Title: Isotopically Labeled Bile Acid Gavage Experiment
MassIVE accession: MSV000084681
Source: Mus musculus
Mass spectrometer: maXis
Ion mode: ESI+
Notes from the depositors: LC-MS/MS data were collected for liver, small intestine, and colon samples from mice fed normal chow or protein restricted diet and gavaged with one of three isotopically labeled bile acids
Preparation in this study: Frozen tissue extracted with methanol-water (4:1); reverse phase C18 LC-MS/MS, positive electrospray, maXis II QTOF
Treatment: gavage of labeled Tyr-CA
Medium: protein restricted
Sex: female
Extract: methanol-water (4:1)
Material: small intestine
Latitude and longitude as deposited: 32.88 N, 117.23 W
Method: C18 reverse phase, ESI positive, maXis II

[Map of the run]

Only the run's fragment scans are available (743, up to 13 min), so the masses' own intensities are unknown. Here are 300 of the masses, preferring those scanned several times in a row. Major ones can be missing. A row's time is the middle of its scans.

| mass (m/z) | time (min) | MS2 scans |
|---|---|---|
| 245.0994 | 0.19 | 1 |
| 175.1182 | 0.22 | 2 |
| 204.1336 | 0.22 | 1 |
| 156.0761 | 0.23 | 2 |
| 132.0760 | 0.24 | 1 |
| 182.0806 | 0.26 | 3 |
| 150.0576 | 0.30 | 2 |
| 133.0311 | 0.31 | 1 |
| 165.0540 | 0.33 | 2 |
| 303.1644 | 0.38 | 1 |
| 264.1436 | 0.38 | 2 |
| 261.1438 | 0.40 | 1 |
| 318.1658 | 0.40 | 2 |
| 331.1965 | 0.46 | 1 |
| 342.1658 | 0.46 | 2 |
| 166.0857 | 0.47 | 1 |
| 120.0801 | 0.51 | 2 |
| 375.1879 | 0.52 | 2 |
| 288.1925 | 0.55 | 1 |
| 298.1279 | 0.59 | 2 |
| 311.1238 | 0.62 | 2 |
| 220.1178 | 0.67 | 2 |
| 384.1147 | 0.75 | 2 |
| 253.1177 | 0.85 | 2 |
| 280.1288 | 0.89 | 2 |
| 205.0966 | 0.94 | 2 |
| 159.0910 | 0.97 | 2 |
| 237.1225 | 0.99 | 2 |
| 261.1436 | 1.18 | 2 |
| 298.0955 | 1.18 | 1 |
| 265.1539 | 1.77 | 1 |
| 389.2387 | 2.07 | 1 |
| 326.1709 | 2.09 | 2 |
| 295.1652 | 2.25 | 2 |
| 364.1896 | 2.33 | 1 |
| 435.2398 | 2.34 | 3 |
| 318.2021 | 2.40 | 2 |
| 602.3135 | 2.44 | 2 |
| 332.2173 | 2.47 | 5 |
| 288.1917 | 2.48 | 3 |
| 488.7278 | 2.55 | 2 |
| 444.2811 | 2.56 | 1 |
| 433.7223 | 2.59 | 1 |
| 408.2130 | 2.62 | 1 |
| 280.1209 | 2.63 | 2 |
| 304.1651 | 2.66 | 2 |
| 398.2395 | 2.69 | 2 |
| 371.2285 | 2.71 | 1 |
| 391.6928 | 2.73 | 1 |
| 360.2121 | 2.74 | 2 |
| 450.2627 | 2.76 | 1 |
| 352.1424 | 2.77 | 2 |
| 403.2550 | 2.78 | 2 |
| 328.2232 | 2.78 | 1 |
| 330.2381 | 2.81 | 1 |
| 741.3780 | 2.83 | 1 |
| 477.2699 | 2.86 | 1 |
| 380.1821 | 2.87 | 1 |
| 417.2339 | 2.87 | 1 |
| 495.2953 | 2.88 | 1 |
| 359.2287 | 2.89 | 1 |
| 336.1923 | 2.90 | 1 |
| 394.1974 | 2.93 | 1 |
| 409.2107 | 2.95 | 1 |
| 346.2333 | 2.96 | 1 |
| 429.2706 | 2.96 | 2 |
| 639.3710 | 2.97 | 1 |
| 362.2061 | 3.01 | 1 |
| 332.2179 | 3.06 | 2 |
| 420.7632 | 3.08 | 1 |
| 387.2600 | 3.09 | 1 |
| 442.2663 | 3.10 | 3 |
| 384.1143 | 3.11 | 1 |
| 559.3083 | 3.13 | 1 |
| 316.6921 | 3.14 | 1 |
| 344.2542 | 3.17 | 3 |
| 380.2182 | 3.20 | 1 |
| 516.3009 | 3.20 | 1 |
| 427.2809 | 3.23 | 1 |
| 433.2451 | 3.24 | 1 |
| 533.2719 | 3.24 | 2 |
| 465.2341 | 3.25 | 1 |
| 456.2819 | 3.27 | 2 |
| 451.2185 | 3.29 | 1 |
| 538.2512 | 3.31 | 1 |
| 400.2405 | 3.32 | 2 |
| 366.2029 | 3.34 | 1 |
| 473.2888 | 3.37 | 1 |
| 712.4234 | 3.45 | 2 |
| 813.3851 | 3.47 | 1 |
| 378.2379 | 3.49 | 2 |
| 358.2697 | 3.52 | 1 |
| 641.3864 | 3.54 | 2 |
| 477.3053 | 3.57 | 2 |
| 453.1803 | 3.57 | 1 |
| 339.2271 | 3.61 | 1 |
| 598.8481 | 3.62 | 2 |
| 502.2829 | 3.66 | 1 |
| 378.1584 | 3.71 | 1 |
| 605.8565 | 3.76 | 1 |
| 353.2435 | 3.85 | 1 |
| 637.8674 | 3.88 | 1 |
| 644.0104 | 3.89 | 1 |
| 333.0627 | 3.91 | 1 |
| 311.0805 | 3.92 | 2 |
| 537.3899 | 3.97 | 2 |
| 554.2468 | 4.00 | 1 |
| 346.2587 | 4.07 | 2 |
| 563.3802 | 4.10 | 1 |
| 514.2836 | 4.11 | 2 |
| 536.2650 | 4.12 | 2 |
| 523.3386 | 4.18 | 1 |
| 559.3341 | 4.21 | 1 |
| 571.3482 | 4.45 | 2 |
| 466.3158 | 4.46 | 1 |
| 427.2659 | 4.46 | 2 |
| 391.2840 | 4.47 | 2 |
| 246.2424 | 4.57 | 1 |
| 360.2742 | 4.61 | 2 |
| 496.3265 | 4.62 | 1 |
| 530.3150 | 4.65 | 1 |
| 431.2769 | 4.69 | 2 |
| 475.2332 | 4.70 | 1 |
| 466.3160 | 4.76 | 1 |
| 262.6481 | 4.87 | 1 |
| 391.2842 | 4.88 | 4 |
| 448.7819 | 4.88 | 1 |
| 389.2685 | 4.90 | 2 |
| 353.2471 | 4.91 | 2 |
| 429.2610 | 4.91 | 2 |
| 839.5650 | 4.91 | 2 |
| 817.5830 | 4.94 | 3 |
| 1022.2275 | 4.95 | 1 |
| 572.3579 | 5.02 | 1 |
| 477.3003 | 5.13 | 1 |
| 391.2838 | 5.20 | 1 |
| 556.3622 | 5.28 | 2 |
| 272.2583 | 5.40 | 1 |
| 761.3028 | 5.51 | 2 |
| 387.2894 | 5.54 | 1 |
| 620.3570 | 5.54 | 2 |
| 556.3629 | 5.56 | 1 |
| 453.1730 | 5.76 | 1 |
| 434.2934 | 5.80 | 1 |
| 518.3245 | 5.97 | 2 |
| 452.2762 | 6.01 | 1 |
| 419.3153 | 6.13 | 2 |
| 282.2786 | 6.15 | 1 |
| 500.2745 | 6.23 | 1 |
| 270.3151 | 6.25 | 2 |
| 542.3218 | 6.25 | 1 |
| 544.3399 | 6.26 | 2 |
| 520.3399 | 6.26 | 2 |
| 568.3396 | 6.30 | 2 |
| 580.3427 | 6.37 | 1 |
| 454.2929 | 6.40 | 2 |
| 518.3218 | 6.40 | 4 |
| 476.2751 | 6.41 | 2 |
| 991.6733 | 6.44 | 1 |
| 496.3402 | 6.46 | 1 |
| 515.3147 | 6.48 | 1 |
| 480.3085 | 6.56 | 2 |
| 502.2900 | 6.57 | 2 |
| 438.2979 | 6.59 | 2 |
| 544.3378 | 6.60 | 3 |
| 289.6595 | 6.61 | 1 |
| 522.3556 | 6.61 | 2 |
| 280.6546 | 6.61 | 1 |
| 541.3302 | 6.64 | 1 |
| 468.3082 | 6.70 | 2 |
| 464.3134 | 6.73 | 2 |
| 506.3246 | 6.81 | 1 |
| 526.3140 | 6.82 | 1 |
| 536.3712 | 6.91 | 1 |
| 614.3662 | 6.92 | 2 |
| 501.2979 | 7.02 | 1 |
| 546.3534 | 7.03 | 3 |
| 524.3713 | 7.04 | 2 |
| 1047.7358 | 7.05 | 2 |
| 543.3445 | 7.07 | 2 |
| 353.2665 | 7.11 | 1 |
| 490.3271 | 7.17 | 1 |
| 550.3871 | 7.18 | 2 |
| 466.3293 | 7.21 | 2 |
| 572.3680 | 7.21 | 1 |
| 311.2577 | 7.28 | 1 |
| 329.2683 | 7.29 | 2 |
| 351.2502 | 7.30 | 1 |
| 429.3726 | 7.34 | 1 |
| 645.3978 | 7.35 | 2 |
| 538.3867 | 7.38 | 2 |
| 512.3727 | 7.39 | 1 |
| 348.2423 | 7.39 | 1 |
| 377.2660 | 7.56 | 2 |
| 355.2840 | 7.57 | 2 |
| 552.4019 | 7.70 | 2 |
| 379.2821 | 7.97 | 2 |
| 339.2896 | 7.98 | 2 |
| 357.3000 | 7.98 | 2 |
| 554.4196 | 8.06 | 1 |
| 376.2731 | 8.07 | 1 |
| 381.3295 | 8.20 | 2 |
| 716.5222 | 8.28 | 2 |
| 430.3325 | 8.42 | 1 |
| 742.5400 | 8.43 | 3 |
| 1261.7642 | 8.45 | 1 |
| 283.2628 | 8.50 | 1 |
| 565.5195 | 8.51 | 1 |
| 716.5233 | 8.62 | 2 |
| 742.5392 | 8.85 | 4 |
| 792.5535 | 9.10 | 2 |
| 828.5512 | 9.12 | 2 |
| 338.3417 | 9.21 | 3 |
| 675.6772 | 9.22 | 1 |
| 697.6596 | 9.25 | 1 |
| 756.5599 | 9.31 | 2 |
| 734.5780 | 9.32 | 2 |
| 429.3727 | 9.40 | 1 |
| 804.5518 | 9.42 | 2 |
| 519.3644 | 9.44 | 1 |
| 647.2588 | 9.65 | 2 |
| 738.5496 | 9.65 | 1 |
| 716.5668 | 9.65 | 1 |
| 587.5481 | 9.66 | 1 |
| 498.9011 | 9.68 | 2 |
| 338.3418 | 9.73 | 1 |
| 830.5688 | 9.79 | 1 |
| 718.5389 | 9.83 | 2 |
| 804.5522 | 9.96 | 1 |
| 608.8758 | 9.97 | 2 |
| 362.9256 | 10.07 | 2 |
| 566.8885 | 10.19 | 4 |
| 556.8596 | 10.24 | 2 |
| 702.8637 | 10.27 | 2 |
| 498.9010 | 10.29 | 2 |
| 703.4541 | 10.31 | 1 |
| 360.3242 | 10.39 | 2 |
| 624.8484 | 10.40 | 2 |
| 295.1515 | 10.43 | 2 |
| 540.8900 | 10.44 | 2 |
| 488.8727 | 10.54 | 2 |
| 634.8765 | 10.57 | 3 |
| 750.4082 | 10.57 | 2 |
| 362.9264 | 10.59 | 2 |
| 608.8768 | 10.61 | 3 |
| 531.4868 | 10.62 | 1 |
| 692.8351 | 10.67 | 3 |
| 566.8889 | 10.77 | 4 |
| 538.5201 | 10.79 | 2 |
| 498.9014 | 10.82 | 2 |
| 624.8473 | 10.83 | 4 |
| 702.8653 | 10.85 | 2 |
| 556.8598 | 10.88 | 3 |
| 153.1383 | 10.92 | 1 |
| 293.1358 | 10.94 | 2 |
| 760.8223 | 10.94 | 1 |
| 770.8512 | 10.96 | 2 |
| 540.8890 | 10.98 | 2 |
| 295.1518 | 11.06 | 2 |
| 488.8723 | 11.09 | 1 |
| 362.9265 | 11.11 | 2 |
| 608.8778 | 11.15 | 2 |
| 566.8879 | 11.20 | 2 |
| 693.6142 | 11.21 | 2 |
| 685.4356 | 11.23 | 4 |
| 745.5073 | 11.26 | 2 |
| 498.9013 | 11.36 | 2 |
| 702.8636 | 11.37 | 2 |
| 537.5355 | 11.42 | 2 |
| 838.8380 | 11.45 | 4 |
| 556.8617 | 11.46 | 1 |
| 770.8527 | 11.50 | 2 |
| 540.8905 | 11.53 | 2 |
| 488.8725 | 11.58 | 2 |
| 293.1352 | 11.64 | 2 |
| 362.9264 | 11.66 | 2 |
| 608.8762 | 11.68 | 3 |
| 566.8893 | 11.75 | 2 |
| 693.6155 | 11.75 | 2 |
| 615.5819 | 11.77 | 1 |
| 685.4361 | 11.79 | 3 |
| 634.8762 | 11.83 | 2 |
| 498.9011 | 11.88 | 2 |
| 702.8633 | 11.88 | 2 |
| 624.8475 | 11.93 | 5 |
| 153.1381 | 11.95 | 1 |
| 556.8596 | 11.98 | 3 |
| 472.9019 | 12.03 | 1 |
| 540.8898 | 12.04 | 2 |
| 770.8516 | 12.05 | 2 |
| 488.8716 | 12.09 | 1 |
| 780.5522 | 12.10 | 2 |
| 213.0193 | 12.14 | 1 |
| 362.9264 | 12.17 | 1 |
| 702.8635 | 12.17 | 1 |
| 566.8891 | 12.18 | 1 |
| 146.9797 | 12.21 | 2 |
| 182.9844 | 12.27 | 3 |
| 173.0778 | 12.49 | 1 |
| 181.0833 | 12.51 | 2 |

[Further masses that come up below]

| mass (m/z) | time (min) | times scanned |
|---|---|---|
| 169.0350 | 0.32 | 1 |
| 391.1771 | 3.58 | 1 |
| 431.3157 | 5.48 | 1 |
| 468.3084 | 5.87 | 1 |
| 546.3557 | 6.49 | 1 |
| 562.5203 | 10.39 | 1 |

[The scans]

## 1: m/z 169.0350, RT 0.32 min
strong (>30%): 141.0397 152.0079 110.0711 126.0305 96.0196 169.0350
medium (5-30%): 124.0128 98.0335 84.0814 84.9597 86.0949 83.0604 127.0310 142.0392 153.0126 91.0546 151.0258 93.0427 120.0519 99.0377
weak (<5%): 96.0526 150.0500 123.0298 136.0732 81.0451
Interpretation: Tentatively Uric acid, O=c1[nH]c(=O)c2[nH]c(O)nc2[nH]1 or a related isomer (C5H4N4O3, [M+H]+).
Annotated peaks:
m/z 81.0451 C4H5N2+ loss of CN2O3
m/z 96.0196 C3H2N3O+ loss of C2H3NO2
m/z 123.0298 C4H3N4O+ loss of CH2O2
m/z 124.0128 C4H2N3O2+ loss of CH3NO
m/z 141.0397 C4H5N4O2+ loss of CO
m/z 169.0350 precursor
Candidates for C5H4N4O3 [M+H]+, with the chance of each:
Uric acid, O=c1[nH]c(=O)c2[nH]c(O)nc2[nH]1: 0.34
other: 0.66

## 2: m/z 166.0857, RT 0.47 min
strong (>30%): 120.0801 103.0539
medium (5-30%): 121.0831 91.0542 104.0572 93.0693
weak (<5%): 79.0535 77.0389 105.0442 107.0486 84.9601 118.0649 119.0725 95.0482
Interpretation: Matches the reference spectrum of Phenylalanine. Formula C9H11NO2, ion [M+H]+, structure NC(Cc1ccccc1)C(=O)O. Isomers are not excluded.
Annotated peaks:
m/z 79.0535 C6H7+ loss of C3H5NO2
m/z 91.0542 C7H7+ benzyl/tropylium
m/z 93.0693 C7H9+ loss of C2H3NO2
m/z 95.0482 C6H7O+ loss of C3H5NO
m/z 103.0539 C8H7+ loss of CH5NO2
m/z 107.0486 C7H7O+ loss of C2H5NO
m/z 118.0649 C8H8N+ loss of CH4O2
m/z 120.0801 C8H10N+ phenylalanine immonium

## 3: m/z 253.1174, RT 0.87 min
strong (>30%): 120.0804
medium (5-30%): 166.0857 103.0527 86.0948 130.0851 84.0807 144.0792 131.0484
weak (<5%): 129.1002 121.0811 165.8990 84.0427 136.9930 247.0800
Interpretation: Tentatively Ser-phe, NC(CO)C(=O)NC(Cc1ccccc1)C(=O)O or a related isomer (C12H16N2O4, [M+H]+). Class: Carboxylic acids and derivatives.
Annotated peaks:
m/z 84.0807 C5H10N+
m/z 120.0804 C8H10N+
m/z 130.0851 C6H12NO2+
m/z 131.0484 C9H7O+
m/z 166.0857 C9H12NO2+ loss of C3H5NO2

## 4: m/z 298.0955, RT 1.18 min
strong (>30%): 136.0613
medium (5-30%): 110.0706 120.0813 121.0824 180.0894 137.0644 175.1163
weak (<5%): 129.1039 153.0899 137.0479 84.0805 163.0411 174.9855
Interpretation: [M+H]+ of C11H15N5O3S; probably 5'-methylthioadenosine, CSCC1OC(n2cnc3c(N)ncnc32)C(O)C1O or a near isomer. Class: 5'-deoxyribonucleosides.
Annotated peaks:
m/z 110.0706 C5H8N3+
m/z 136.0613 C5H6N5+
Candidates for C11H15N5O3S [M+H]+, with the chance of each:
5'-methylthioadenosine, CSCC1OC(n2cnc3c(N)ncnc32)C(O)C1O: 0.37
other: 0.63

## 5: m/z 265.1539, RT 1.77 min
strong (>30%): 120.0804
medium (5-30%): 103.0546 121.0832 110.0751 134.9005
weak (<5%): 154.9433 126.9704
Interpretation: [M+H]+ of C14H20N2O3; probably Phenylalanylvaline, CC(C)C(NC(=O)C(N)Cc1ccccc1)C(=O)O or a near isomer. Class: Carboxylic acids and derivatives.
Annotated peaks:
m/z 103.0546 C8H7+
m/z 120.0804 C8H10N+

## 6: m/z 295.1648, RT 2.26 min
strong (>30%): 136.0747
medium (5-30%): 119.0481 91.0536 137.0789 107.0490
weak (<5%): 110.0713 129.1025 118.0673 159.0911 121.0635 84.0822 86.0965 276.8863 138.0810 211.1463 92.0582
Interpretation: [M+H]+, C15H22N2O4, CC(C)CC(NC(=O)C(N)Cc1ccc(O)cc1)C(=O)O, H-Tyr-Leu-OH [level 2] Could also be H-Tyr-Ile-OH (CCC(C)C(NC(=O)C(N)Cc1ccc(O)cc1)C(=O)O).
Annotated peaks:
m/z 86.0965 C5H12N+
m/z 91.0536 C7H7+
m/z 119.0481 C8H7O+
m/z 121.0635 C8H9O+
m/z 136.0747 C8H10NO+

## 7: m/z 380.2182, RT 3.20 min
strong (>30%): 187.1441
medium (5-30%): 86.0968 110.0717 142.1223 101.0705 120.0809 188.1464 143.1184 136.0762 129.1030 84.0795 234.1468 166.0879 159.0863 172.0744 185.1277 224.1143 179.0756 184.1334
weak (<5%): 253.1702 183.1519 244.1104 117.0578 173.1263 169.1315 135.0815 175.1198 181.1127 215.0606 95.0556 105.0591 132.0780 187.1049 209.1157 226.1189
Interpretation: Tentatively Thr-Ile-Phe, CCC(C)C(NC(=O)C(N)C(C)O)C(=O)NC(Cc1ccccc1)C(=O)O or a related isomer (C19H29N3O5, [M+H]+). Class: Polypeptides.
Annotated peaks:
m/z 84.0795 C5H10N+
m/z 86.0968 C5H12N+
m/z 101.0705 C4H9N2O+
m/z 110.0717 C5H8N3+
m/z 120.0809 C8H10N+
m/z 142.1223 C8H16NO+
m/z 172.0744 C11H10NO+
m/z 184.1334 C10H18NO2+
m/z 185.1277 C9H17N2O2+
m/z 187.1441 C9H19N2O2+
Candidates for C19H29N3O5 [M+H]+, with the chance of each:
Thr-Ile-Phe, CCC(C)C(NC(=O)C(N)C(C)O)C(=O)NC(Cc1ccccc1)C(=O)O: 0.08
Ile-Thr-Phe, CCC(C)C(N)C(=O)NC(C(=O)NC(Cc1ccccc1)C(=O)O)C(C)O: 0.05
Leu-Thr-Phe, CC(C)CC(N)C(=O)NC(C(=O)NC(Cc1ccccc1)C(=O)O)C(C)O: 0.04
Thr-Leu-Phe, CC(C)CC(NC(=O)C(N)C(C)O)C(=O)NC(Cc1ccccc1)C(=O)O: 0.04
other: 0.79

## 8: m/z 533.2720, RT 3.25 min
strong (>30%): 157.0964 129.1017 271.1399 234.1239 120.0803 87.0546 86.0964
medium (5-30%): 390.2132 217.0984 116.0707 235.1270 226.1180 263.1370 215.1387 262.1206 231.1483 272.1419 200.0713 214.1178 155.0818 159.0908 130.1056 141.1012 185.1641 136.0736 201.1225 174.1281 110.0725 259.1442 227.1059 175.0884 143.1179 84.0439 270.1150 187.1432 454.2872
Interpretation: Tentatively CC(C)C(NC(=O)CN)C(=O)NC(CC(N)=O)C(=O)NC(Cc1ccccc1)C(=O)N1CCCC1C(=O)O or a related isomer (C25H36N6O7, [M+H]+). Class: Polypeptides.
Annotated peaks:
m/z 84.0439 C4H6NO+
m/z 86.0964 C5H12N+
m/z 87.0546 C3H7N2O+
m/z 116.0707 C5H10NO2+
m/z 120.0803 C8H10N+
m/z 129.1017 C6H13N2O+
m/z 136.0736 C6H8N4+•
m/z 141.1012 C7H13N2O+
m/z 143.1179 C7H15N2O+
m/z 155.0818 C7H11N2O2+
m/z 157.0964 C7H13N2O2+
m/z 159.0908 C10H11N2+
m/z 185.1641 C10H21N2O+
m/z 187.1432 C9H19N2O2+
m/z 201.1225 C9H17N2O3+
m/z 214.1178 C9H16N3O3+
m/z 215.1387 C10H19N2O3+
m/z 226.1180 C10H16N3O3+
m/z 227.1059 C15H15O2+
m/z 231.1483 C14H19N2O+
m/z 234.1239 C14H18O3+•
m/z 271.1399 C11H19N4O4+

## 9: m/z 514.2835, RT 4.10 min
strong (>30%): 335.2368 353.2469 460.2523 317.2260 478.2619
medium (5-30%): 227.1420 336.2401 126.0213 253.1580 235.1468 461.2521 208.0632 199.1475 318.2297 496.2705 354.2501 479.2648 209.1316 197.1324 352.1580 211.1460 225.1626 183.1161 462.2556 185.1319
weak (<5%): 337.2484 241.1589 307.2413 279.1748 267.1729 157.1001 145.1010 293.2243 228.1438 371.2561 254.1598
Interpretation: Likely 7-oxo-taurodeoxycholate, CC(CCC(=O)NCCS(=O)(=O)O)C1CCC2C3C(=O)CC4CC(O)CCC4(C)C3CC(O)C12C (C26H43NO7S, [M+H]+). Class: Steroids and steroid derivatives.
Annotated peaks:
m/z 126.0213 C2H8NO3S+
m/z 145.1010 C11H13+
m/z 157.1001 C12H13+
m/z 183.1161 C14H15+
m/z 185.1319 C14H17+
m/z 197.1324 C15H17+
m/z 199.1475 C15H19+
m/z 208.0632 C7H14NO4S+
m/z 209.1316 C16H17+
m/z 225.1626 C17H21+
m/z 227.1420 C16H19O+
m/z 235.1468 C18H19+
m/z 253.1580 C18H21O+
m/z 267.1729 C19H23O+
m/z 307.2413 C23H31+
m/z 317.2260 C24H29+
m/z 335.2368 C24H31O+
m/z 353.2469 C24H33O2+
m/z 478.2619 C26H40NO5S+ loss of 2 H2O
m/z 496.2705 C26H42NO6S+ loss of H2O
Candidates for C26H43NO7S [M+H]+, with the chance of each:
7-oxo-taurodeoxycholate, CC(CCC(=O)NCCS(=O)(=O)O)C1CCC2C3C(=O)CC4CC(O)CCC4(C)C3CC(O)C12C: 0.70
other: 0.30

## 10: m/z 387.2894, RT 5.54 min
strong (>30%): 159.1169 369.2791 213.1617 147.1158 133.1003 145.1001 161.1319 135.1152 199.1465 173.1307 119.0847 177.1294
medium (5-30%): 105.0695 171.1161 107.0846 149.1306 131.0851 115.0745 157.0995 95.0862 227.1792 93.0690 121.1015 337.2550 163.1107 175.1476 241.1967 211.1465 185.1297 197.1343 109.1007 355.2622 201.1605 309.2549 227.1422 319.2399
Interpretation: [M+H-2H2O]+ of C25H42O5; probably COC(=O)CCC(C)C1CCC2C3C(O)C(O)C4CC(O)CCC4(C)C3CCC12C or a near isomer.
Annotated peaks:
m/z 93.0690 C7H9+
m/z 105.0695 C8H9+
m/z 107.0846 C8H11+
m/z 109.1007 C8H13+
m/z 115.0745 C6H11O2+
m/z 119.0847 C9H11+
m/z 121.1015 C9H13+
m/z 131.0851 C10H11+
m/z 133.1003 C10H13+
m/z 145.1001 C11H13+
m/z 147.1158 C11H15+
m/z 159.1169 C12H15+
m/z 161.1319 C12H17+
m/z 163.1107 C11H15O+
m/z 171.1161 C13H15+
m/z 175.1476 C13H19+
m/z 199.1465 C15H19+
m/z 211.1465 C16H19+
m/z 227.1422 C16H19O+
m/z 227.1792 C17H23+
m/z 319.2399 C24H31+
m/z 355.2622 C24H35O2+ loss of CH4O
Candidates, with the chance of each:
COC(=O)CCC(C)C1CCC2C3C(O)C(O)C4CC(O)CCC4(C)C3CCC12C as [M+H-2H2O]+: 0.23
COC(=O)CCC(C)C1CCC2C3C(O)CC4(O)CC(O)CCC4(C)C3CCC12C as [M+H-2H2O]+: 0.08
COC(=O)CCC(C)C1CCC2C3CC(=O)C4CC(O)CCC4(C)C3CCC12C as [M+H-H2O]+: 0.04
other: 0.65

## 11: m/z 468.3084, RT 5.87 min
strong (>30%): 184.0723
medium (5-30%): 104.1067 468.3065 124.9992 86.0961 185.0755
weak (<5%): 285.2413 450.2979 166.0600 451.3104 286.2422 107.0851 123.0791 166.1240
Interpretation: [M+H]+ of LPC 14:0, C22H46NO7P (rule-based lipid annotation). The spectrum gives chain length, not branching or attachment site.
Annotated peaks:
m/z 86.0961 C5H12N+
m/z 104.1067 C5H14NO+
m/z 124.9992 C2H6O4P+
m/z 184.0723 C5H15NO4P+
m/z 285.2413 C17H33O3+
m/z 468.3065 precursor

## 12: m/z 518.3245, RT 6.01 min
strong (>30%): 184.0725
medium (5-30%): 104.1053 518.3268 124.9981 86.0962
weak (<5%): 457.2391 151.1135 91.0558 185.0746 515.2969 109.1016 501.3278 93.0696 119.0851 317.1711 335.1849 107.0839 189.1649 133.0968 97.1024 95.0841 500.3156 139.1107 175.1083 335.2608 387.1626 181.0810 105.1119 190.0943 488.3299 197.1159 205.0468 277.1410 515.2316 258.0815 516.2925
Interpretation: Lipid: LPC 18:3 (C26H48NO7P, [M+H]+).
Annotated peaks:
m/z 86.0962 C5H12N+
m/z 184.0725 C5H15NO4P+
m/z 518.3268 precursor

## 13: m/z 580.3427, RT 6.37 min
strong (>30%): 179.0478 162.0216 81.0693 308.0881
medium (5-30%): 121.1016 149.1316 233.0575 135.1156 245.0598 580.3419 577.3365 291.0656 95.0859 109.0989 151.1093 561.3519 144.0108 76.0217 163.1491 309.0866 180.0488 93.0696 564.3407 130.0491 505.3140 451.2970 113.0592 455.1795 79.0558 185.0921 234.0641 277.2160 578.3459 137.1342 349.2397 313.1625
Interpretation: Tentatively CC(C)=CCCC(C)=CCCC(C)=CCCC(C)=CCSCC(NC(=O)CCC(N)C(=O)O)C(=O)NCC(=O)O or a related isomer (C30H49N3O6S, [M+H]+). Class: Carboxylic acids and derivatives.
Annotated peaks:
m/z 76.0217 C2H6NS+
m/z 81.0693 C6H9+
m/z 93.0696 C7H9+
m/z 95.0859 C7H11+
m/z 113.0592 C6H9O2+
m/z 121.1016 C9H13+
m/z 130.0491 C5H8NO3+
m/z 135.1156 C10H15+
m/z 144.0108 C5H6NO2S+
m/z 149.1316 C11H17+
m/z 162.0216 C5H8NO3S+
m/z 185.0921 C8H13N2O3+
m/z 245.0598 C17H9O2+
m/z 277.2160 C18H29O2+
m/z 309.0866 C17H13N2O4+
m/z 313.1625 C16H25O6+
m/z 349.2397 C18H37O4S+
m/z 451.2970 C25H43N2O3S+
m/z 580.3419 precursor

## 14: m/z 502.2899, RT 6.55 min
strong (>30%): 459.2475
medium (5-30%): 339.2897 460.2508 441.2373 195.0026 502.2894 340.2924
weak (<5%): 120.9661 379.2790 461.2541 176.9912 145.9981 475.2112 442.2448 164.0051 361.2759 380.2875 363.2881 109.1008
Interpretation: C23H46NO7P, seen as [M+Na]+: LPE 18:1. The chain is known only by its carbons and double bonds.
Annotated peaks:
m/z 109.1008 C8H13+
m/z 145.9981 C2H6NNaO3P+
m/z 176.9912 C3H7NaO5P+
m/z 195.0026 C3H9NaO6P+
m/z 379.2790 C21H40NaO4+
m/z 441.2373 C21H39NaO6P+ loss of C2H7NO
m/z 459.2475 C21H41NaO7P+ loss of C2H5N
m/z 502.2894 precursor

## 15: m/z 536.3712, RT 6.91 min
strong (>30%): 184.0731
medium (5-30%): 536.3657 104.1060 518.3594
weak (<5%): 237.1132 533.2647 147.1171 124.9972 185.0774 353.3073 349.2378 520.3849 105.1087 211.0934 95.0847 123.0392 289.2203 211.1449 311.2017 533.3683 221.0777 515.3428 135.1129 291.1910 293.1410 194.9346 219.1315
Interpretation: Fragments are those of a lysophosphatidylcholine. Mass fits LPC 19:1, C27H54NO7P, as [M+H]+. The chain is known only by its carbons and double bonds.
Annotated peaks:
m/z 104.1060 C5H14NO+
m/z 184.0731 C5H15NO4P+
m/z 518.3594 C27H53NO6P+ loss of H2O
m/z 536.3657 precursor

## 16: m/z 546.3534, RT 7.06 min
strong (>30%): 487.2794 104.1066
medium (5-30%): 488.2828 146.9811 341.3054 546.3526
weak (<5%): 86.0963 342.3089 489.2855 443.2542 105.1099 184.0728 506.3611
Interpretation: LPC 18:0, C26H54NO7P, [M+Na]+ (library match).
Annotated peaks:
m/z 86.0963 C5H12N+
m/z 104.1066 C5H14NO+
m/z 146.9811 C2H5NaO4P+
m/z 341.3054 C24H39N+•
m/z 487.2794 C23H45NaO7P+ loss of C3H9N
m/z 546.3526 precursor

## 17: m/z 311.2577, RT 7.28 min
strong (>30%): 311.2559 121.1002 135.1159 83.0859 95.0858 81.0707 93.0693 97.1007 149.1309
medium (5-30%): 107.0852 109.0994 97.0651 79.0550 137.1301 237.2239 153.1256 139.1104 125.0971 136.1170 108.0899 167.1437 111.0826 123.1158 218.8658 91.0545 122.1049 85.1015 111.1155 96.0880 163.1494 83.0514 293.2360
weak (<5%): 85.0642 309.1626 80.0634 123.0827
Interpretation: Tentatively the lipid MG 16:1 (C19H36O4, [M+H-H2O]+).
Annotated peaks:
m/z 83.0859 C6H11+
m/z 85.0642 C5H9O+
m/z 85.1015 C6H13+
m/z 91.0545 C7H7+
m/z 93.0693 C7H9+
m/z 95.0858 C7H11+
m/z 97.0651 C6H9O+
m/z 97.1007 C7H13+
m/z 107.0852 C8H11+
m/z 111.1155 C8H15+
m/z 121.1002 C9H13+
m/z 123.1158 C9H15+
m/z 135.1159 C10H15+
m/z 139.1104 C9H15O+
m/z 311.2559 precursor

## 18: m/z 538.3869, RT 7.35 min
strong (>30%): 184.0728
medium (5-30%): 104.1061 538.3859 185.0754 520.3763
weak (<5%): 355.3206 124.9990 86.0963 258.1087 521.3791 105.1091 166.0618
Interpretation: lysophosphatidylcholine; LPC 19:0; C27H56NO7P; [M+H]+. Branching and the place of the chain on the backbone are not determined.
Annotated peaks:
m/z 86.0963 C5H12N+
m/z 104.1061 C5H14NO+
m/z 124.9990 C2H6O4P+
m/z 184.0728 C5H15NO4P+
m/z 355.3206 C22H43O3+
m/z 520.3763 C27H55NO6P+ loss of H2O
m/z 538.3859 precursor

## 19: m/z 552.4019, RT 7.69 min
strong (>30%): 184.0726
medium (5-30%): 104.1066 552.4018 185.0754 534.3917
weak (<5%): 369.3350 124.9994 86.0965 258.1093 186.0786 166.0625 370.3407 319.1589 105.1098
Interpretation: Fragments are those of a lysophosphatidylcholine. Mass fits LPC 20:0, C28H58NO7P, as [M+H]+. The spectrum gives chain length, not branching or attachment site.
Annotated peaks:
m/z 104.1066 C5H14NO+
m/z 184.0726 C5H15NO4P+
m/z 369.3350 C23H45O3+
m/z 534.3917 C28H57NO6P+ loss of H2O
m/z 552.4018 precursor

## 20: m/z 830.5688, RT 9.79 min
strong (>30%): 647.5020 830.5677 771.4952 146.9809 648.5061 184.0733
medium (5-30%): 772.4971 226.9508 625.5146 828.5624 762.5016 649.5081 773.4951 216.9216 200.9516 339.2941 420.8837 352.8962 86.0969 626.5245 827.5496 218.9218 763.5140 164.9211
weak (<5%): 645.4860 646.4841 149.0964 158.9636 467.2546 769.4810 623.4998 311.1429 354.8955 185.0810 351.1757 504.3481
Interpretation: [M+Na]+ of PC 38:5, C46H82NO8P.
Annotated peaks:
m/z 86.0969 C5H12N+
m/z 146.9809 C2H5NaO4P+
m/z 149.0964 C10H13O+
m/z 645.4860 C43H65O4+
m/z 647.5020 C43H67O4+
m/z 762.5016 C41H74NNaO8P+ loss of C5H8

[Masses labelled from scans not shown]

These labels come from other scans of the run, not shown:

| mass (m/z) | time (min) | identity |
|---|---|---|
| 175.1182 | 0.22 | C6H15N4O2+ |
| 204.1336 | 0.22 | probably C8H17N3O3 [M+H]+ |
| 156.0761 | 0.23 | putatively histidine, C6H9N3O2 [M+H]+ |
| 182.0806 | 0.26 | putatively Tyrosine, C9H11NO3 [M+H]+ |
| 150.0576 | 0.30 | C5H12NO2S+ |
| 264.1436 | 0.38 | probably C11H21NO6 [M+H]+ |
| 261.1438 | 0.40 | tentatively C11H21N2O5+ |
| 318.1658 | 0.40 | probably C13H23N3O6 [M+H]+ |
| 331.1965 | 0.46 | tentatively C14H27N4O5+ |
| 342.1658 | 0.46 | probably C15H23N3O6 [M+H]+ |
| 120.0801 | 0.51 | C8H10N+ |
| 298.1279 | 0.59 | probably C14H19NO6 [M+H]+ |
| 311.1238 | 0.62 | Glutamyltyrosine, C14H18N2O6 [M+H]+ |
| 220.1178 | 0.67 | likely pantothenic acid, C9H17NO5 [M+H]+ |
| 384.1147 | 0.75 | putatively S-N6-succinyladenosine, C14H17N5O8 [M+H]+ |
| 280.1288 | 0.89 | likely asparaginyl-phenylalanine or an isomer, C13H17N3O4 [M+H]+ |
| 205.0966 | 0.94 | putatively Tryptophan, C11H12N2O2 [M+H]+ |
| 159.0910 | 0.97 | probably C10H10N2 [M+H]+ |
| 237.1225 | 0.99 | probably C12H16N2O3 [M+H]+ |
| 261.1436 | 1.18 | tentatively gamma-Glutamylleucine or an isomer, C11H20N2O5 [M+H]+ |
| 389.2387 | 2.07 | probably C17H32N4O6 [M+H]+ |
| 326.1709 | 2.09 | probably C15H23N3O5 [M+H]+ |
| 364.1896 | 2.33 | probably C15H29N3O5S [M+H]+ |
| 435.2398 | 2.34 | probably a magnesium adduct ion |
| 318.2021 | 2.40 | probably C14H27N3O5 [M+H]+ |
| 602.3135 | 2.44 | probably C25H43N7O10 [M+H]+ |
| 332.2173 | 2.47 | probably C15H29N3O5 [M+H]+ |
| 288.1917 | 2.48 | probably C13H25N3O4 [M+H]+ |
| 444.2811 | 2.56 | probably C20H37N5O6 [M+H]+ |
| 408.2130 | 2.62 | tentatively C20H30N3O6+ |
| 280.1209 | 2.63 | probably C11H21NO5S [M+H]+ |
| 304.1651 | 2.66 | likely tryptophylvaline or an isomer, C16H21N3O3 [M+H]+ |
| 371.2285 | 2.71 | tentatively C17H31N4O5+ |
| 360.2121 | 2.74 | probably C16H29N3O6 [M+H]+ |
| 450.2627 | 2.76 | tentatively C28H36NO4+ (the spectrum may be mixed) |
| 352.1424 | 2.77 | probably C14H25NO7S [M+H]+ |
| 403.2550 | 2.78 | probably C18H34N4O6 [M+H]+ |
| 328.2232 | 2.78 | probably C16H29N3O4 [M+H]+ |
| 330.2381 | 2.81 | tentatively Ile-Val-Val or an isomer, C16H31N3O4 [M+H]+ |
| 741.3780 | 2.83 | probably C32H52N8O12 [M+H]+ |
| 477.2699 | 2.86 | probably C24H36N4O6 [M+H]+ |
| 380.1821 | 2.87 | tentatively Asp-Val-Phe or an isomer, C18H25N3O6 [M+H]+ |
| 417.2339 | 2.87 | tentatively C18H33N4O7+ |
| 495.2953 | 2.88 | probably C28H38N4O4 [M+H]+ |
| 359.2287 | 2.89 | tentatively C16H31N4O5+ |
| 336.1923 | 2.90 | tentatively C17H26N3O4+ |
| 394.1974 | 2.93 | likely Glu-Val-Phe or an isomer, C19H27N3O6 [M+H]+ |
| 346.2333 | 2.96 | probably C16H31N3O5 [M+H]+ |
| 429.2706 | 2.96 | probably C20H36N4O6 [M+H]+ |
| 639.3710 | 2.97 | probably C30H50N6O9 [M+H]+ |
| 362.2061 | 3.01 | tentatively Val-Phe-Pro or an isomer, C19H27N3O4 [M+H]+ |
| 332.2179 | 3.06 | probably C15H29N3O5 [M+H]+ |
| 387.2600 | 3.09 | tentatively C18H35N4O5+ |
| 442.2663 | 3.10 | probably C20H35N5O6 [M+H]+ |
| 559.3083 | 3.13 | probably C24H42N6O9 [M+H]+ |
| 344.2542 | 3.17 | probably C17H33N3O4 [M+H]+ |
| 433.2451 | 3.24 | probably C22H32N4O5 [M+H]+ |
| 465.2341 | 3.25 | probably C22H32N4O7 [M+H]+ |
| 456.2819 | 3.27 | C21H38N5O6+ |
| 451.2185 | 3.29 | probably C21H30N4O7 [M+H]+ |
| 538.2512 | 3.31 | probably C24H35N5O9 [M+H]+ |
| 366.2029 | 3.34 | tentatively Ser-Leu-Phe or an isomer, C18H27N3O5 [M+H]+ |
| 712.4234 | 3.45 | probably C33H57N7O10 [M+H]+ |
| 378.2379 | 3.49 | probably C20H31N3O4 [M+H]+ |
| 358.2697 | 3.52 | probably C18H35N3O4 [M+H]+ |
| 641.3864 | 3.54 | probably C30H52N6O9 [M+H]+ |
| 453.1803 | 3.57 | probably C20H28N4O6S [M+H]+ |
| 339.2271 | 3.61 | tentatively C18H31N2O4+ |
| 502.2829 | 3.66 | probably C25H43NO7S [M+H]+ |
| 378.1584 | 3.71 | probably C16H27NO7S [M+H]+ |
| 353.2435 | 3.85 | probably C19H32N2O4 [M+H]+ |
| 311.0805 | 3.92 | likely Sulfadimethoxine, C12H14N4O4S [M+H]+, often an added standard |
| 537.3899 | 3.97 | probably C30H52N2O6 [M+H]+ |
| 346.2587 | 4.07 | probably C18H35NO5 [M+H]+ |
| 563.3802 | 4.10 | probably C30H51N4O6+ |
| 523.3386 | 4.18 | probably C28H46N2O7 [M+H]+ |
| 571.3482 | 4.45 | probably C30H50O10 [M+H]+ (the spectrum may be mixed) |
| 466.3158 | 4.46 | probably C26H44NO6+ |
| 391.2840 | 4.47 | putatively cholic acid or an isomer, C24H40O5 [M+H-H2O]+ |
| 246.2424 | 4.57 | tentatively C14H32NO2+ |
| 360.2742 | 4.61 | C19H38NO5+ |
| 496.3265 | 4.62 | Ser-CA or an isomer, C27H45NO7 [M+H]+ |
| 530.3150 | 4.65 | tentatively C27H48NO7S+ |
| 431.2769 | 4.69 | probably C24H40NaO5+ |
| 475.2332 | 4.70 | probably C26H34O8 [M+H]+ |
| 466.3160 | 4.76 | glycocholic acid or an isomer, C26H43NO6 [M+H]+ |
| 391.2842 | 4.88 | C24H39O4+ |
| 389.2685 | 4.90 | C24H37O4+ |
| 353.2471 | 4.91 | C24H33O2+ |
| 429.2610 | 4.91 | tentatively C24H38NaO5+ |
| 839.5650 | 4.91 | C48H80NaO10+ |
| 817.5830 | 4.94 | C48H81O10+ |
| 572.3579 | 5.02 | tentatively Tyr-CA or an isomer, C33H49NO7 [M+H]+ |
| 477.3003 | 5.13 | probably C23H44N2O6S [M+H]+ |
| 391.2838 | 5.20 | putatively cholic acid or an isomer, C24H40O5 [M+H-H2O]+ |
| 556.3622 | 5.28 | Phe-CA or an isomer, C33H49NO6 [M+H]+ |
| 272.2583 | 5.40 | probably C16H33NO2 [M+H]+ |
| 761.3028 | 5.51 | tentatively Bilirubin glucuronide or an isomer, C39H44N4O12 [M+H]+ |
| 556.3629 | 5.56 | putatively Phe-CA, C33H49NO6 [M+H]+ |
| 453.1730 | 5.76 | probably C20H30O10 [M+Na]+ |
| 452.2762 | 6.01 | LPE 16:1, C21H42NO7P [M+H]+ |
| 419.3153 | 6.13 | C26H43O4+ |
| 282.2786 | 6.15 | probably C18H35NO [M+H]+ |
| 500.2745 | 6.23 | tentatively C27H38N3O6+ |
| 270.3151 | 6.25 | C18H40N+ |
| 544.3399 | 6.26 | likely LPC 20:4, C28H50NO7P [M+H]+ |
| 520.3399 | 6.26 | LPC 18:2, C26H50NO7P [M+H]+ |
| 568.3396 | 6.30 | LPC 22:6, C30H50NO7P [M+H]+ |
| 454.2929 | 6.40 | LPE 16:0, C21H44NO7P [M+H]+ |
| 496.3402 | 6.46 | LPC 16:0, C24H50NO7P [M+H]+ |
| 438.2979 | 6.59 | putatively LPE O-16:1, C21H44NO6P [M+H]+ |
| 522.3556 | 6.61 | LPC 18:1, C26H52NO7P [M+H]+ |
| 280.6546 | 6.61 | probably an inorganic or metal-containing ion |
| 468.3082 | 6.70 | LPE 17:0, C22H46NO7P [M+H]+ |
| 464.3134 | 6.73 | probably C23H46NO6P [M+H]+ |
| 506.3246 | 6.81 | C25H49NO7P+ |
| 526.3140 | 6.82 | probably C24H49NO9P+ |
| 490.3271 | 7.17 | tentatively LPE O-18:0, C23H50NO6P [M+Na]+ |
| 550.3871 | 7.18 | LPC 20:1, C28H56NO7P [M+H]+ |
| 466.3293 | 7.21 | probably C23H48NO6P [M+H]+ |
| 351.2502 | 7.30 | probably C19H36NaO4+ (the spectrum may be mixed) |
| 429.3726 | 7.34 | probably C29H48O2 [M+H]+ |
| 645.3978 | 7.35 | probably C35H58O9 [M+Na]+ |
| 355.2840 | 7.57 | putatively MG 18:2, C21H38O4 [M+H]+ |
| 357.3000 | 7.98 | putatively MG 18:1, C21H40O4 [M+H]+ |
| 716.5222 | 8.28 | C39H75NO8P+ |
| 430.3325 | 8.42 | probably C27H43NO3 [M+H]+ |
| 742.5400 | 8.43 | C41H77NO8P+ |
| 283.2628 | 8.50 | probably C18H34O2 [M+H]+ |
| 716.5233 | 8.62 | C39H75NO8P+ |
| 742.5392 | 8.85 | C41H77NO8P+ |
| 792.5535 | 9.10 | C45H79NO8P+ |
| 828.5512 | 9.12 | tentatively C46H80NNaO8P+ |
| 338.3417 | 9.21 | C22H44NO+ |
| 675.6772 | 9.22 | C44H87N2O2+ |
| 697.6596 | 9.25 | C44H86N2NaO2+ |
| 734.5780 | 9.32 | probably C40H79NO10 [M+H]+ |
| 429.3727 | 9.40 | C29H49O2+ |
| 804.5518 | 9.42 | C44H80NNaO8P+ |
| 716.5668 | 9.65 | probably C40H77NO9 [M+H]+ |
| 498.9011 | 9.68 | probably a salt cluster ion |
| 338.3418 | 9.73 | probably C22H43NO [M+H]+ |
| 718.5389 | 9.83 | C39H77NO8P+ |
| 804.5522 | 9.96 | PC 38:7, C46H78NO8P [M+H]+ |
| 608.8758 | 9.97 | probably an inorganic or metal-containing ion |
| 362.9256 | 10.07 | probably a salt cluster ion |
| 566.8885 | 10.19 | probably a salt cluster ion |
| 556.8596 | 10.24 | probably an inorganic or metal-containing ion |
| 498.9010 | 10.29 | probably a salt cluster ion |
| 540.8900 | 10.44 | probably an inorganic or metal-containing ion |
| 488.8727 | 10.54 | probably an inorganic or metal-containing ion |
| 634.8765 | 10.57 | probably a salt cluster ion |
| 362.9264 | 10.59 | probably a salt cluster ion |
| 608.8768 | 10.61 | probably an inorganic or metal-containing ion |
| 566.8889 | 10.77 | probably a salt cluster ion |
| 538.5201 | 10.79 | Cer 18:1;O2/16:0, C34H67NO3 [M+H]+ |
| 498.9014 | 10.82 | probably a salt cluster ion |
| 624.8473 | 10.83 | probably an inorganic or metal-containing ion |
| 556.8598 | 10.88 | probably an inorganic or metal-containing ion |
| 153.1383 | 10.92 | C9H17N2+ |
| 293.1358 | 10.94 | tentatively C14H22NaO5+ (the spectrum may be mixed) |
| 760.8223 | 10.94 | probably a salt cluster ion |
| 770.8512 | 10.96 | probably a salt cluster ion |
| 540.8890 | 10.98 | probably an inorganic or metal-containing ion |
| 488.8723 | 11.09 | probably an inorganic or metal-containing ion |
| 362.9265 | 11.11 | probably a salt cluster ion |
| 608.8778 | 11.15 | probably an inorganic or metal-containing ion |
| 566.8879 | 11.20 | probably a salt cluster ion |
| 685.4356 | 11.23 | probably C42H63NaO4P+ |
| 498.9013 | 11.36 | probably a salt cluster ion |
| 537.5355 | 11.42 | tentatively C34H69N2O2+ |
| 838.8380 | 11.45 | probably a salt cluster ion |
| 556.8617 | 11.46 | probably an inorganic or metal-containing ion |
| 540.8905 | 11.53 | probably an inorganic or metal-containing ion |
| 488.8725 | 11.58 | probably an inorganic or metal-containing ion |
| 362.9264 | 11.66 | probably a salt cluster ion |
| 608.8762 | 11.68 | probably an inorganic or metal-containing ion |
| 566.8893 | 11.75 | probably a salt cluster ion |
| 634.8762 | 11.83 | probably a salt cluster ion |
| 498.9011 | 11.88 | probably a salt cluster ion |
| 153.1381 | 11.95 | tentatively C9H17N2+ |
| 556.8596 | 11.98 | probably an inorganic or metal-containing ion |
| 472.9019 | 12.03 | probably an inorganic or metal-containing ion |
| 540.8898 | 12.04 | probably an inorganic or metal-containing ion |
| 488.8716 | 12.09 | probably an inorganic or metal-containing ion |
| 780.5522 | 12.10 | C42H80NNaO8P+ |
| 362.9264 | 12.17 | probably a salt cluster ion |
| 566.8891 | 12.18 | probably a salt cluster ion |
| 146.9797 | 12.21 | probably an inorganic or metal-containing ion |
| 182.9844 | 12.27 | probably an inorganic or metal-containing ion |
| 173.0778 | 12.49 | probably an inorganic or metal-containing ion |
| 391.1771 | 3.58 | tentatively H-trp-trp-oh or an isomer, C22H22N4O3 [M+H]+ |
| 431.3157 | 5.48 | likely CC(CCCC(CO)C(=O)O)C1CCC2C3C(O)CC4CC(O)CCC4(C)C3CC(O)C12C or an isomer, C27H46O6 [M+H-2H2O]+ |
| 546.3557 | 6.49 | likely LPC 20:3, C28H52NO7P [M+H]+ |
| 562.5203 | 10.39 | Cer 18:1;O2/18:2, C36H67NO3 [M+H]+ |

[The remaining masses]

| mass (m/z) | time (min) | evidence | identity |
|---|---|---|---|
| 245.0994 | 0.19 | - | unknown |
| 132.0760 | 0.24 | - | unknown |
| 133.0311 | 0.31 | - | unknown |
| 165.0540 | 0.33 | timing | probably [M+H-NH3]+ of the molecule that gives 182.0806 (putatively Tyrosine) |
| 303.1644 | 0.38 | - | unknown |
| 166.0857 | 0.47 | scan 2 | putatively Phenylalanine, C9H11NO2 [M+H]+ |
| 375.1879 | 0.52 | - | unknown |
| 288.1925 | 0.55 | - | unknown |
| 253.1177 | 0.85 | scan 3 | tentatively Ser-phe or an isomer, C12H16N2O4 [M+H]+ |
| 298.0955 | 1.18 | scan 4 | likely 5'-methylthioadenosine or an isomer, C11H15N5O3S [M+H]+ |
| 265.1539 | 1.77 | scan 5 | likely Phenylalanylvaline or an isomer, C14H20N2O3 [M+H]+ |
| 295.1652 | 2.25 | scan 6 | putatively H-Tyr-Leu-OH or an isomer, C15H22N2O4 [M+H]+ |
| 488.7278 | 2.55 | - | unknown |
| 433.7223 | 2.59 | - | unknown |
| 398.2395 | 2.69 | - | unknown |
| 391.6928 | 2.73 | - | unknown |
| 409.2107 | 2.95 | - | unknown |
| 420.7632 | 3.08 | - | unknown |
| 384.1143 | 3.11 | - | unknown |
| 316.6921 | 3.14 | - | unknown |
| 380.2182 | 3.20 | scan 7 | tentatively Thr-Ile-Phe or an isomer, C19H29N3O5 [M+H]+ |
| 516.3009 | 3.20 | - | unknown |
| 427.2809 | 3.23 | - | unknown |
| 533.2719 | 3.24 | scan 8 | tentatively CC(C)C(NC(=O)CN)C(=O)NC(CC(N)=O)C(=O)NC(Cc1ccccc1)C(=O)N1CCCC1C(=O)O or an isomer, C25H36N6O7 [M+H]+ |
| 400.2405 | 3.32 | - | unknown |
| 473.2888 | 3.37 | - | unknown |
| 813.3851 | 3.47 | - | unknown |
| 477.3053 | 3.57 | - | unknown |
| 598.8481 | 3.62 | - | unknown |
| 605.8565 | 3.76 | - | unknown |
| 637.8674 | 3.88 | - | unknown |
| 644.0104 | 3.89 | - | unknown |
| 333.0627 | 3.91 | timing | probably [M+Na]+ of the molecule that gives 311.0805 (likely Sulfadimethoxine), often an added standard |
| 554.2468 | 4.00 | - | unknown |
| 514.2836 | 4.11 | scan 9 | likely 7-oxo-taurodeoxycholate, C26H43NO7S [M+H]+ |
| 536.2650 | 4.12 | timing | probably [M+Na]+ of the molecule that gives 514.2836 (likely 7-oxo-taurodeoxycholate) |
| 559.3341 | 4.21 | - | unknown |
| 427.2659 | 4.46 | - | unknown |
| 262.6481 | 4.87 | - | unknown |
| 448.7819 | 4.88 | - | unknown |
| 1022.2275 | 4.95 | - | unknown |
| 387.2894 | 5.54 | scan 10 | likely COC(=O)CCC(C)C1CCC2C3C(O)C(O)C4CC(O)CCC4(C)C3CCC12C or an isomer, C25H42O5 [M+H-2H2O]+ |
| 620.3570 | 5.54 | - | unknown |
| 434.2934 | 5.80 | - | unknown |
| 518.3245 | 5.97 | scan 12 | LPC 18:3, C26H48NO7P [M+H]+ |
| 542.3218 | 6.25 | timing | probably [M+Na]+ of the molecule that gives 520.3399 (LPC 18:2) |
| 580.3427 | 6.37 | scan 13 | tentatively CC(C)=CCCC(C)=CCCC(C)=CCCC(C)=CCSCC(NC(=O)CCC(N)C(=O)O)C(=O)NCC(=O)O or an isomer, C30H49N3O6S [M+H]+ |
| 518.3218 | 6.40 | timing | probably [M+Na]+ of the molecule that gives 496.3402 (LPC 16:0) |
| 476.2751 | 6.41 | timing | probably [M+Na]+ of the molecule that gives 454.2929 (LPE 16:0) |
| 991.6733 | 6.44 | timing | probably [2M+H]+ of the molecule that gives 496.3402 (LPC 16:0) |
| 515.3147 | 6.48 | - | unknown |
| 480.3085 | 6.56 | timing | probably [M+H]+ of the molecule that gives 502.2900 (putatively LPE 18:1) |
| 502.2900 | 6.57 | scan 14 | putatively LPE 18:1, C23H46NO7P [M+Na]+ |
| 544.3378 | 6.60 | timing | probably [M+Na]+ of the molecule that gives 522.3556 (LPC 18:1) |
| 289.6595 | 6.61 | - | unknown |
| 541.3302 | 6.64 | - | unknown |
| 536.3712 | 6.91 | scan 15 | LPC 19:1, C27H54NO7P [M+H]+ |
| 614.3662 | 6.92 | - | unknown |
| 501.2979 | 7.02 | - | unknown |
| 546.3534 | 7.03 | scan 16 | putatively LPC 18:0, C26H54NO7P [M+Na]+ |
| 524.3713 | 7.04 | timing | probably [M+H]+ of the molecule that gives 546.3534 (putatively LPC 18:0) |
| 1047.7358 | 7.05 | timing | probably [2M+H]+ of the molecule that gives 546.3534 (putatively LPC 18:0) |
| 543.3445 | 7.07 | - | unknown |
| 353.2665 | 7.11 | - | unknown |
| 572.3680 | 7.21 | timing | probably [M+Na]+ of the molecule that gives 550.3871 (LPC 20:1) |
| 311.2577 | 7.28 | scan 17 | tentatively MG 16:1, C19H36O4 [M+H-H2O]+ |
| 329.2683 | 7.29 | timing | probably [M+H]+ of the molecule that gives 311.2577 (tentatively MG 16:1) |
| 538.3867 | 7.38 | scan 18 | LPC 19:0, C27H56NO7P [M+H]+ |
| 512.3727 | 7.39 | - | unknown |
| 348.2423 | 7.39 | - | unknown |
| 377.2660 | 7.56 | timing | probably [M+Na]+ of the molecule that gives 355.2840 (putatively MG 18:2) |
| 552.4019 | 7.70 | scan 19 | LPC 20:0, C28H58NO7P [M+H]+ |
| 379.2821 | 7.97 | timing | probably [M+Na]+ of the molecule that gives 357.3000 (putatively MG 18:1) |
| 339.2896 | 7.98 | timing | probably [M+H-H2O]+ of the molecule that gives 357.3000 (putatively MG 18:1) |
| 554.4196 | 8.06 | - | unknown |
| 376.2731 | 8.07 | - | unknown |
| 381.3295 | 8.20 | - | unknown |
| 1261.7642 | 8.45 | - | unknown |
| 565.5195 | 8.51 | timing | probably [2M+H]+ of the molecule that gives 283.2628 (C18H34O2) |
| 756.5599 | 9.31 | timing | probably [M+Na]+ of the molecule that gives 734.5780 (C40H79NO10) |
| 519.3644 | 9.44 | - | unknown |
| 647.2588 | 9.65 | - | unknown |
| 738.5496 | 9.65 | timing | probably [M+Na]+ of the molecule that gives 716.5668 (C40H77NO9) |
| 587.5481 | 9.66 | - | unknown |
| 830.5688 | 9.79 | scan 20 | PC 38:5, C46H82NO8P [M+Na]+ |
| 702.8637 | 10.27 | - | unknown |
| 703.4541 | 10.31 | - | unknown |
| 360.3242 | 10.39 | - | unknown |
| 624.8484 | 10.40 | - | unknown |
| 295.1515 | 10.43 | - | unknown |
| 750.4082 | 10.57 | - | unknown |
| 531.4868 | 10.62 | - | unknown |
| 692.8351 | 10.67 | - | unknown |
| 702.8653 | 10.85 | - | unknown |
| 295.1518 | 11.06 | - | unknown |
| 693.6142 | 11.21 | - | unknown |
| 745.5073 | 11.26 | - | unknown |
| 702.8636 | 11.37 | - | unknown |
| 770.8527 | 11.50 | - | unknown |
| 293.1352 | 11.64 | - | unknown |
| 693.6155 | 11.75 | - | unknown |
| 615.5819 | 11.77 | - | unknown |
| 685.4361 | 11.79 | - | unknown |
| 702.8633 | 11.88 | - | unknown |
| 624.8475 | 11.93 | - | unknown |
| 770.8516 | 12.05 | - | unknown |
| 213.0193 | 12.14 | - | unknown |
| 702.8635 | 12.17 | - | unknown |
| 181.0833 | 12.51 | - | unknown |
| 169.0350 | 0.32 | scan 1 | tentatively Uric acid or an isomer, C5H4N4O3 [M+H]+ |
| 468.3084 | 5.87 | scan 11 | LPC 14:0, C22H46NO7P [M+H]+ |

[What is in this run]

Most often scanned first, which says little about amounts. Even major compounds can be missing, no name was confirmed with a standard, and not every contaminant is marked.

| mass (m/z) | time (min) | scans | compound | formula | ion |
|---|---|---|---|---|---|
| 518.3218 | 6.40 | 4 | LPC 16:0 | C24H50NO7P | probably [M+Na]+ |
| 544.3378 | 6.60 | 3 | LPC 18:1 | C26H52NO7P | probably [M+Na]+ |
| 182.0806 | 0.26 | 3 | putatively Tyrosine | C9H11NO3 | [M+H]+ |
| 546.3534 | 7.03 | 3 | putatively LPC 18:0 | C26H54NO7P | [M+Na]+ |
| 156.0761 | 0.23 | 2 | putatively histidine | C6H9N3O2 | [M+H]+ |
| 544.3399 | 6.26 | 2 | likely LPC 20:4 | C28H50NO7P | [M+H]+ |
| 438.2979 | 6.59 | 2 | putatively LPE O-16:1 | C21H44NO6P | [M+H]+ |
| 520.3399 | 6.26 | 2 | LPC 18:2 | C26H50NO7P | [M+H]+ |
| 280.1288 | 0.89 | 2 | likely asparaginyl-phenylalanine or an isomer | C13H17N3O4 | [M+H]+ |
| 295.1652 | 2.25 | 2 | putatively H-Tyr-Leu-OH or an isomer | C15H22N2O4 | [M+H]+ |
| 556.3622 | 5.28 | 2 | Phe-CA or an isomer | C33H49NO6 | [M+H]+ |
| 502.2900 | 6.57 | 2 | putatively LPE 18:1 | C23H46NO7P | [M+Na]+ |
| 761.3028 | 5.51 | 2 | tentatively Bilirubin glucuronide or an isomer | C39H44N4O12 | [M+H]+ |
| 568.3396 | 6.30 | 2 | LPC 22:6 | C30H50NO7P | [M+H]+ |
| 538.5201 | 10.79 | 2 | Cer 18:1;O2/16:0 | C34H67NO3 | [M+H]+ |
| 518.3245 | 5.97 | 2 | LPC 18:3 | C26H48NO7P | [M+H]+ |
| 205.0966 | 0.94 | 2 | putatively Tryptophan | C11H12N2O2 | [M+H]+ |
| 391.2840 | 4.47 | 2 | putatively cholic acid or an isomer | C24H40O5 | [M+H-H2O]+ |
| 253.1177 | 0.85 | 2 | tentatively Ser-phe or an isomer | C12H16N2O4 | [M+H]+ |
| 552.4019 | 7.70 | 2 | LPC 20:0 | C28H58NO7P | [M+H]+ |
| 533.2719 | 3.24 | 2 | tentatively CC(C)C(NC(=O)CN)C(=O)NC(CC(N)=O)C(=O)NC(Cc1ccccc1)C(=O)N1CCCC1C(=O)O or an isomer | C25H36N6O7 | [M+H]+ |
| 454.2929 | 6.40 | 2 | LPE 16:0 | C21H44NO7P | [M+H]+ |
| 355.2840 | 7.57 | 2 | putatively MG 18:2 | C21H38O4 | [M+H]+ |
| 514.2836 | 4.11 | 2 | likely 7-oxo-taurodeoxycholate | C26H43NO7S | [M+H]+ |
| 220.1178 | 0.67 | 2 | likely pantothenic acid | C9H17NO5 | [M+H]+ |
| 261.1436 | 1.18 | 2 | tentatively gamma-Glutamylleucine or an isomer | C11H20N2O5 | [M+H]+ |
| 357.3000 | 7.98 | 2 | putatively MG 18:1 | C21H40O4 | [M+H]+ |
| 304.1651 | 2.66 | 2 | likely tryptophylvaline or an isomer | C16H21N3O3 | [M+H]+ |
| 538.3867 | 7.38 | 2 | LPC 19:0 | C27H56NO7P | [M+H]+ |
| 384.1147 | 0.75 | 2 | putatively S-N6-succinyladenosine | C14H17N5O8 | [M+H]+ |
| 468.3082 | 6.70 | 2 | LPE 17:0 | C22H46NO7P | [M+H]+ |
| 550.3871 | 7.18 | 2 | LPC 20:1 | C28H56NO7P | [M+H]+ |
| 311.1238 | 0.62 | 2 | Glutamyltyrosine | C14H18N2O6 | [M+H]+ |
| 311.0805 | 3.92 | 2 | likely Sulfadimethoxine, often an added standard | C12H14N4O4S | [M+H]+ |
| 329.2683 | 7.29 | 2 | tentatively MG 16:1 | C19H36O4 | probably [M+H]+ |
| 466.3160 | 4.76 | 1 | glycocholic acid or an isomer | C26H43NO6 | [M+H]+ |
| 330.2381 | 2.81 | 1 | tentatively Ile-Val-Val or an isomer | C16H31N3O4 | [M+H]+ |
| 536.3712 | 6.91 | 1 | LPC 19:1 | C27H54NO7P | [M+H]+ |
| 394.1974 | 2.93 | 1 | likely Glu-Val-Phe or an isomer | C19H27N3O6 | [M+H]+ |
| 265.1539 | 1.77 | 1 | likely Phenylalanylvaline or an isomer | C14H20N2O3 | [M+H]+ |
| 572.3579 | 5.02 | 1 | tentatively Tyr-CA or an isomer | C33H49NO7 | [M+H]+ |
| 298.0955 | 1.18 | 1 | likely 5'-methylthioadenosine or an isomer | C11H15N5O3S | [M+H]+ |
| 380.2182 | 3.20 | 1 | tentatively Thr-Ile-Phe or an isomer | C19H29N3O5 | [M+H]+ |
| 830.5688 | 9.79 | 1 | PC 38:5 | C46H82NO8P | [M+Na]+ |
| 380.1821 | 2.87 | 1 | tentatively Asp-Val-Phe or an isomer | C18H25N3O6 | [M+H]+ |
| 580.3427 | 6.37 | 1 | tentatively CC(C)=CCCC(C)=CCCC(C)=CCCC(C)=CCSCC(NC(=O)CCC(N)C(=O)O)C(=O)NCC(=O)O or an isomer | C30H49N3O6S | [M+H]+ |
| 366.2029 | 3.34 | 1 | tentatively Ser-Leu-Phe or an isomer | C18H27N3O5 | [M+H]+ |
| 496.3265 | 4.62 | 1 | Ser-CA or an isomer | C27H45NO7 | [M+H]+ |
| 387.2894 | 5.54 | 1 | likely COC(=O)CCC(C)C1CCC2C3C(O)C(O)C4CC(O)CCC4(C)C3CCC12C or an isomer | C25H42O5 | [M+H-2H2O]+ |
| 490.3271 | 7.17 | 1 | tentatively LPE O-18:0 | C23H50NO6P | [M+Na]+ |
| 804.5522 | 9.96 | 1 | PC 38:7 | C46H78NO8P | [M+H]+ |
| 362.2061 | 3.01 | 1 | tentatively Val-Phe-Pro or an isomer | C19H27N3O4 | [M+H]+ |
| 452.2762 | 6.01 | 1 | LPE 16:1 | C21H42NO7P | [M+H]+ |
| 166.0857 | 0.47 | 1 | putatively Phenylalanine | C9H11NO2 | [M+H]+ |
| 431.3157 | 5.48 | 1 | likely CC(CCCC(CO)C(=O)O)C1CCC2C3C(O)CC4CC(O)CCC4(C)C3CC(O)C12C or an isomer | C27H46O6 | [M+H-2H2O]+ |
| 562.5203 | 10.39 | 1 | Cer 18:1;O2/18:2 | C36H67NO3 | [M+H]+ |
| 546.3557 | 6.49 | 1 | likely LPC 20:3 | C28H52NO7P | [M+H]+ |
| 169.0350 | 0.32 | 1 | tentatively Uric acid or an isomer | C5H4N4O3 | [M+H]+ |
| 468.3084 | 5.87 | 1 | LPC 14:0 | C22H46NO7P | [M+H]+ |
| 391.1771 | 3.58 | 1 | tentatively H-trp-trp-oh or an isomer | C22H22N4O3 | [M+H]+ |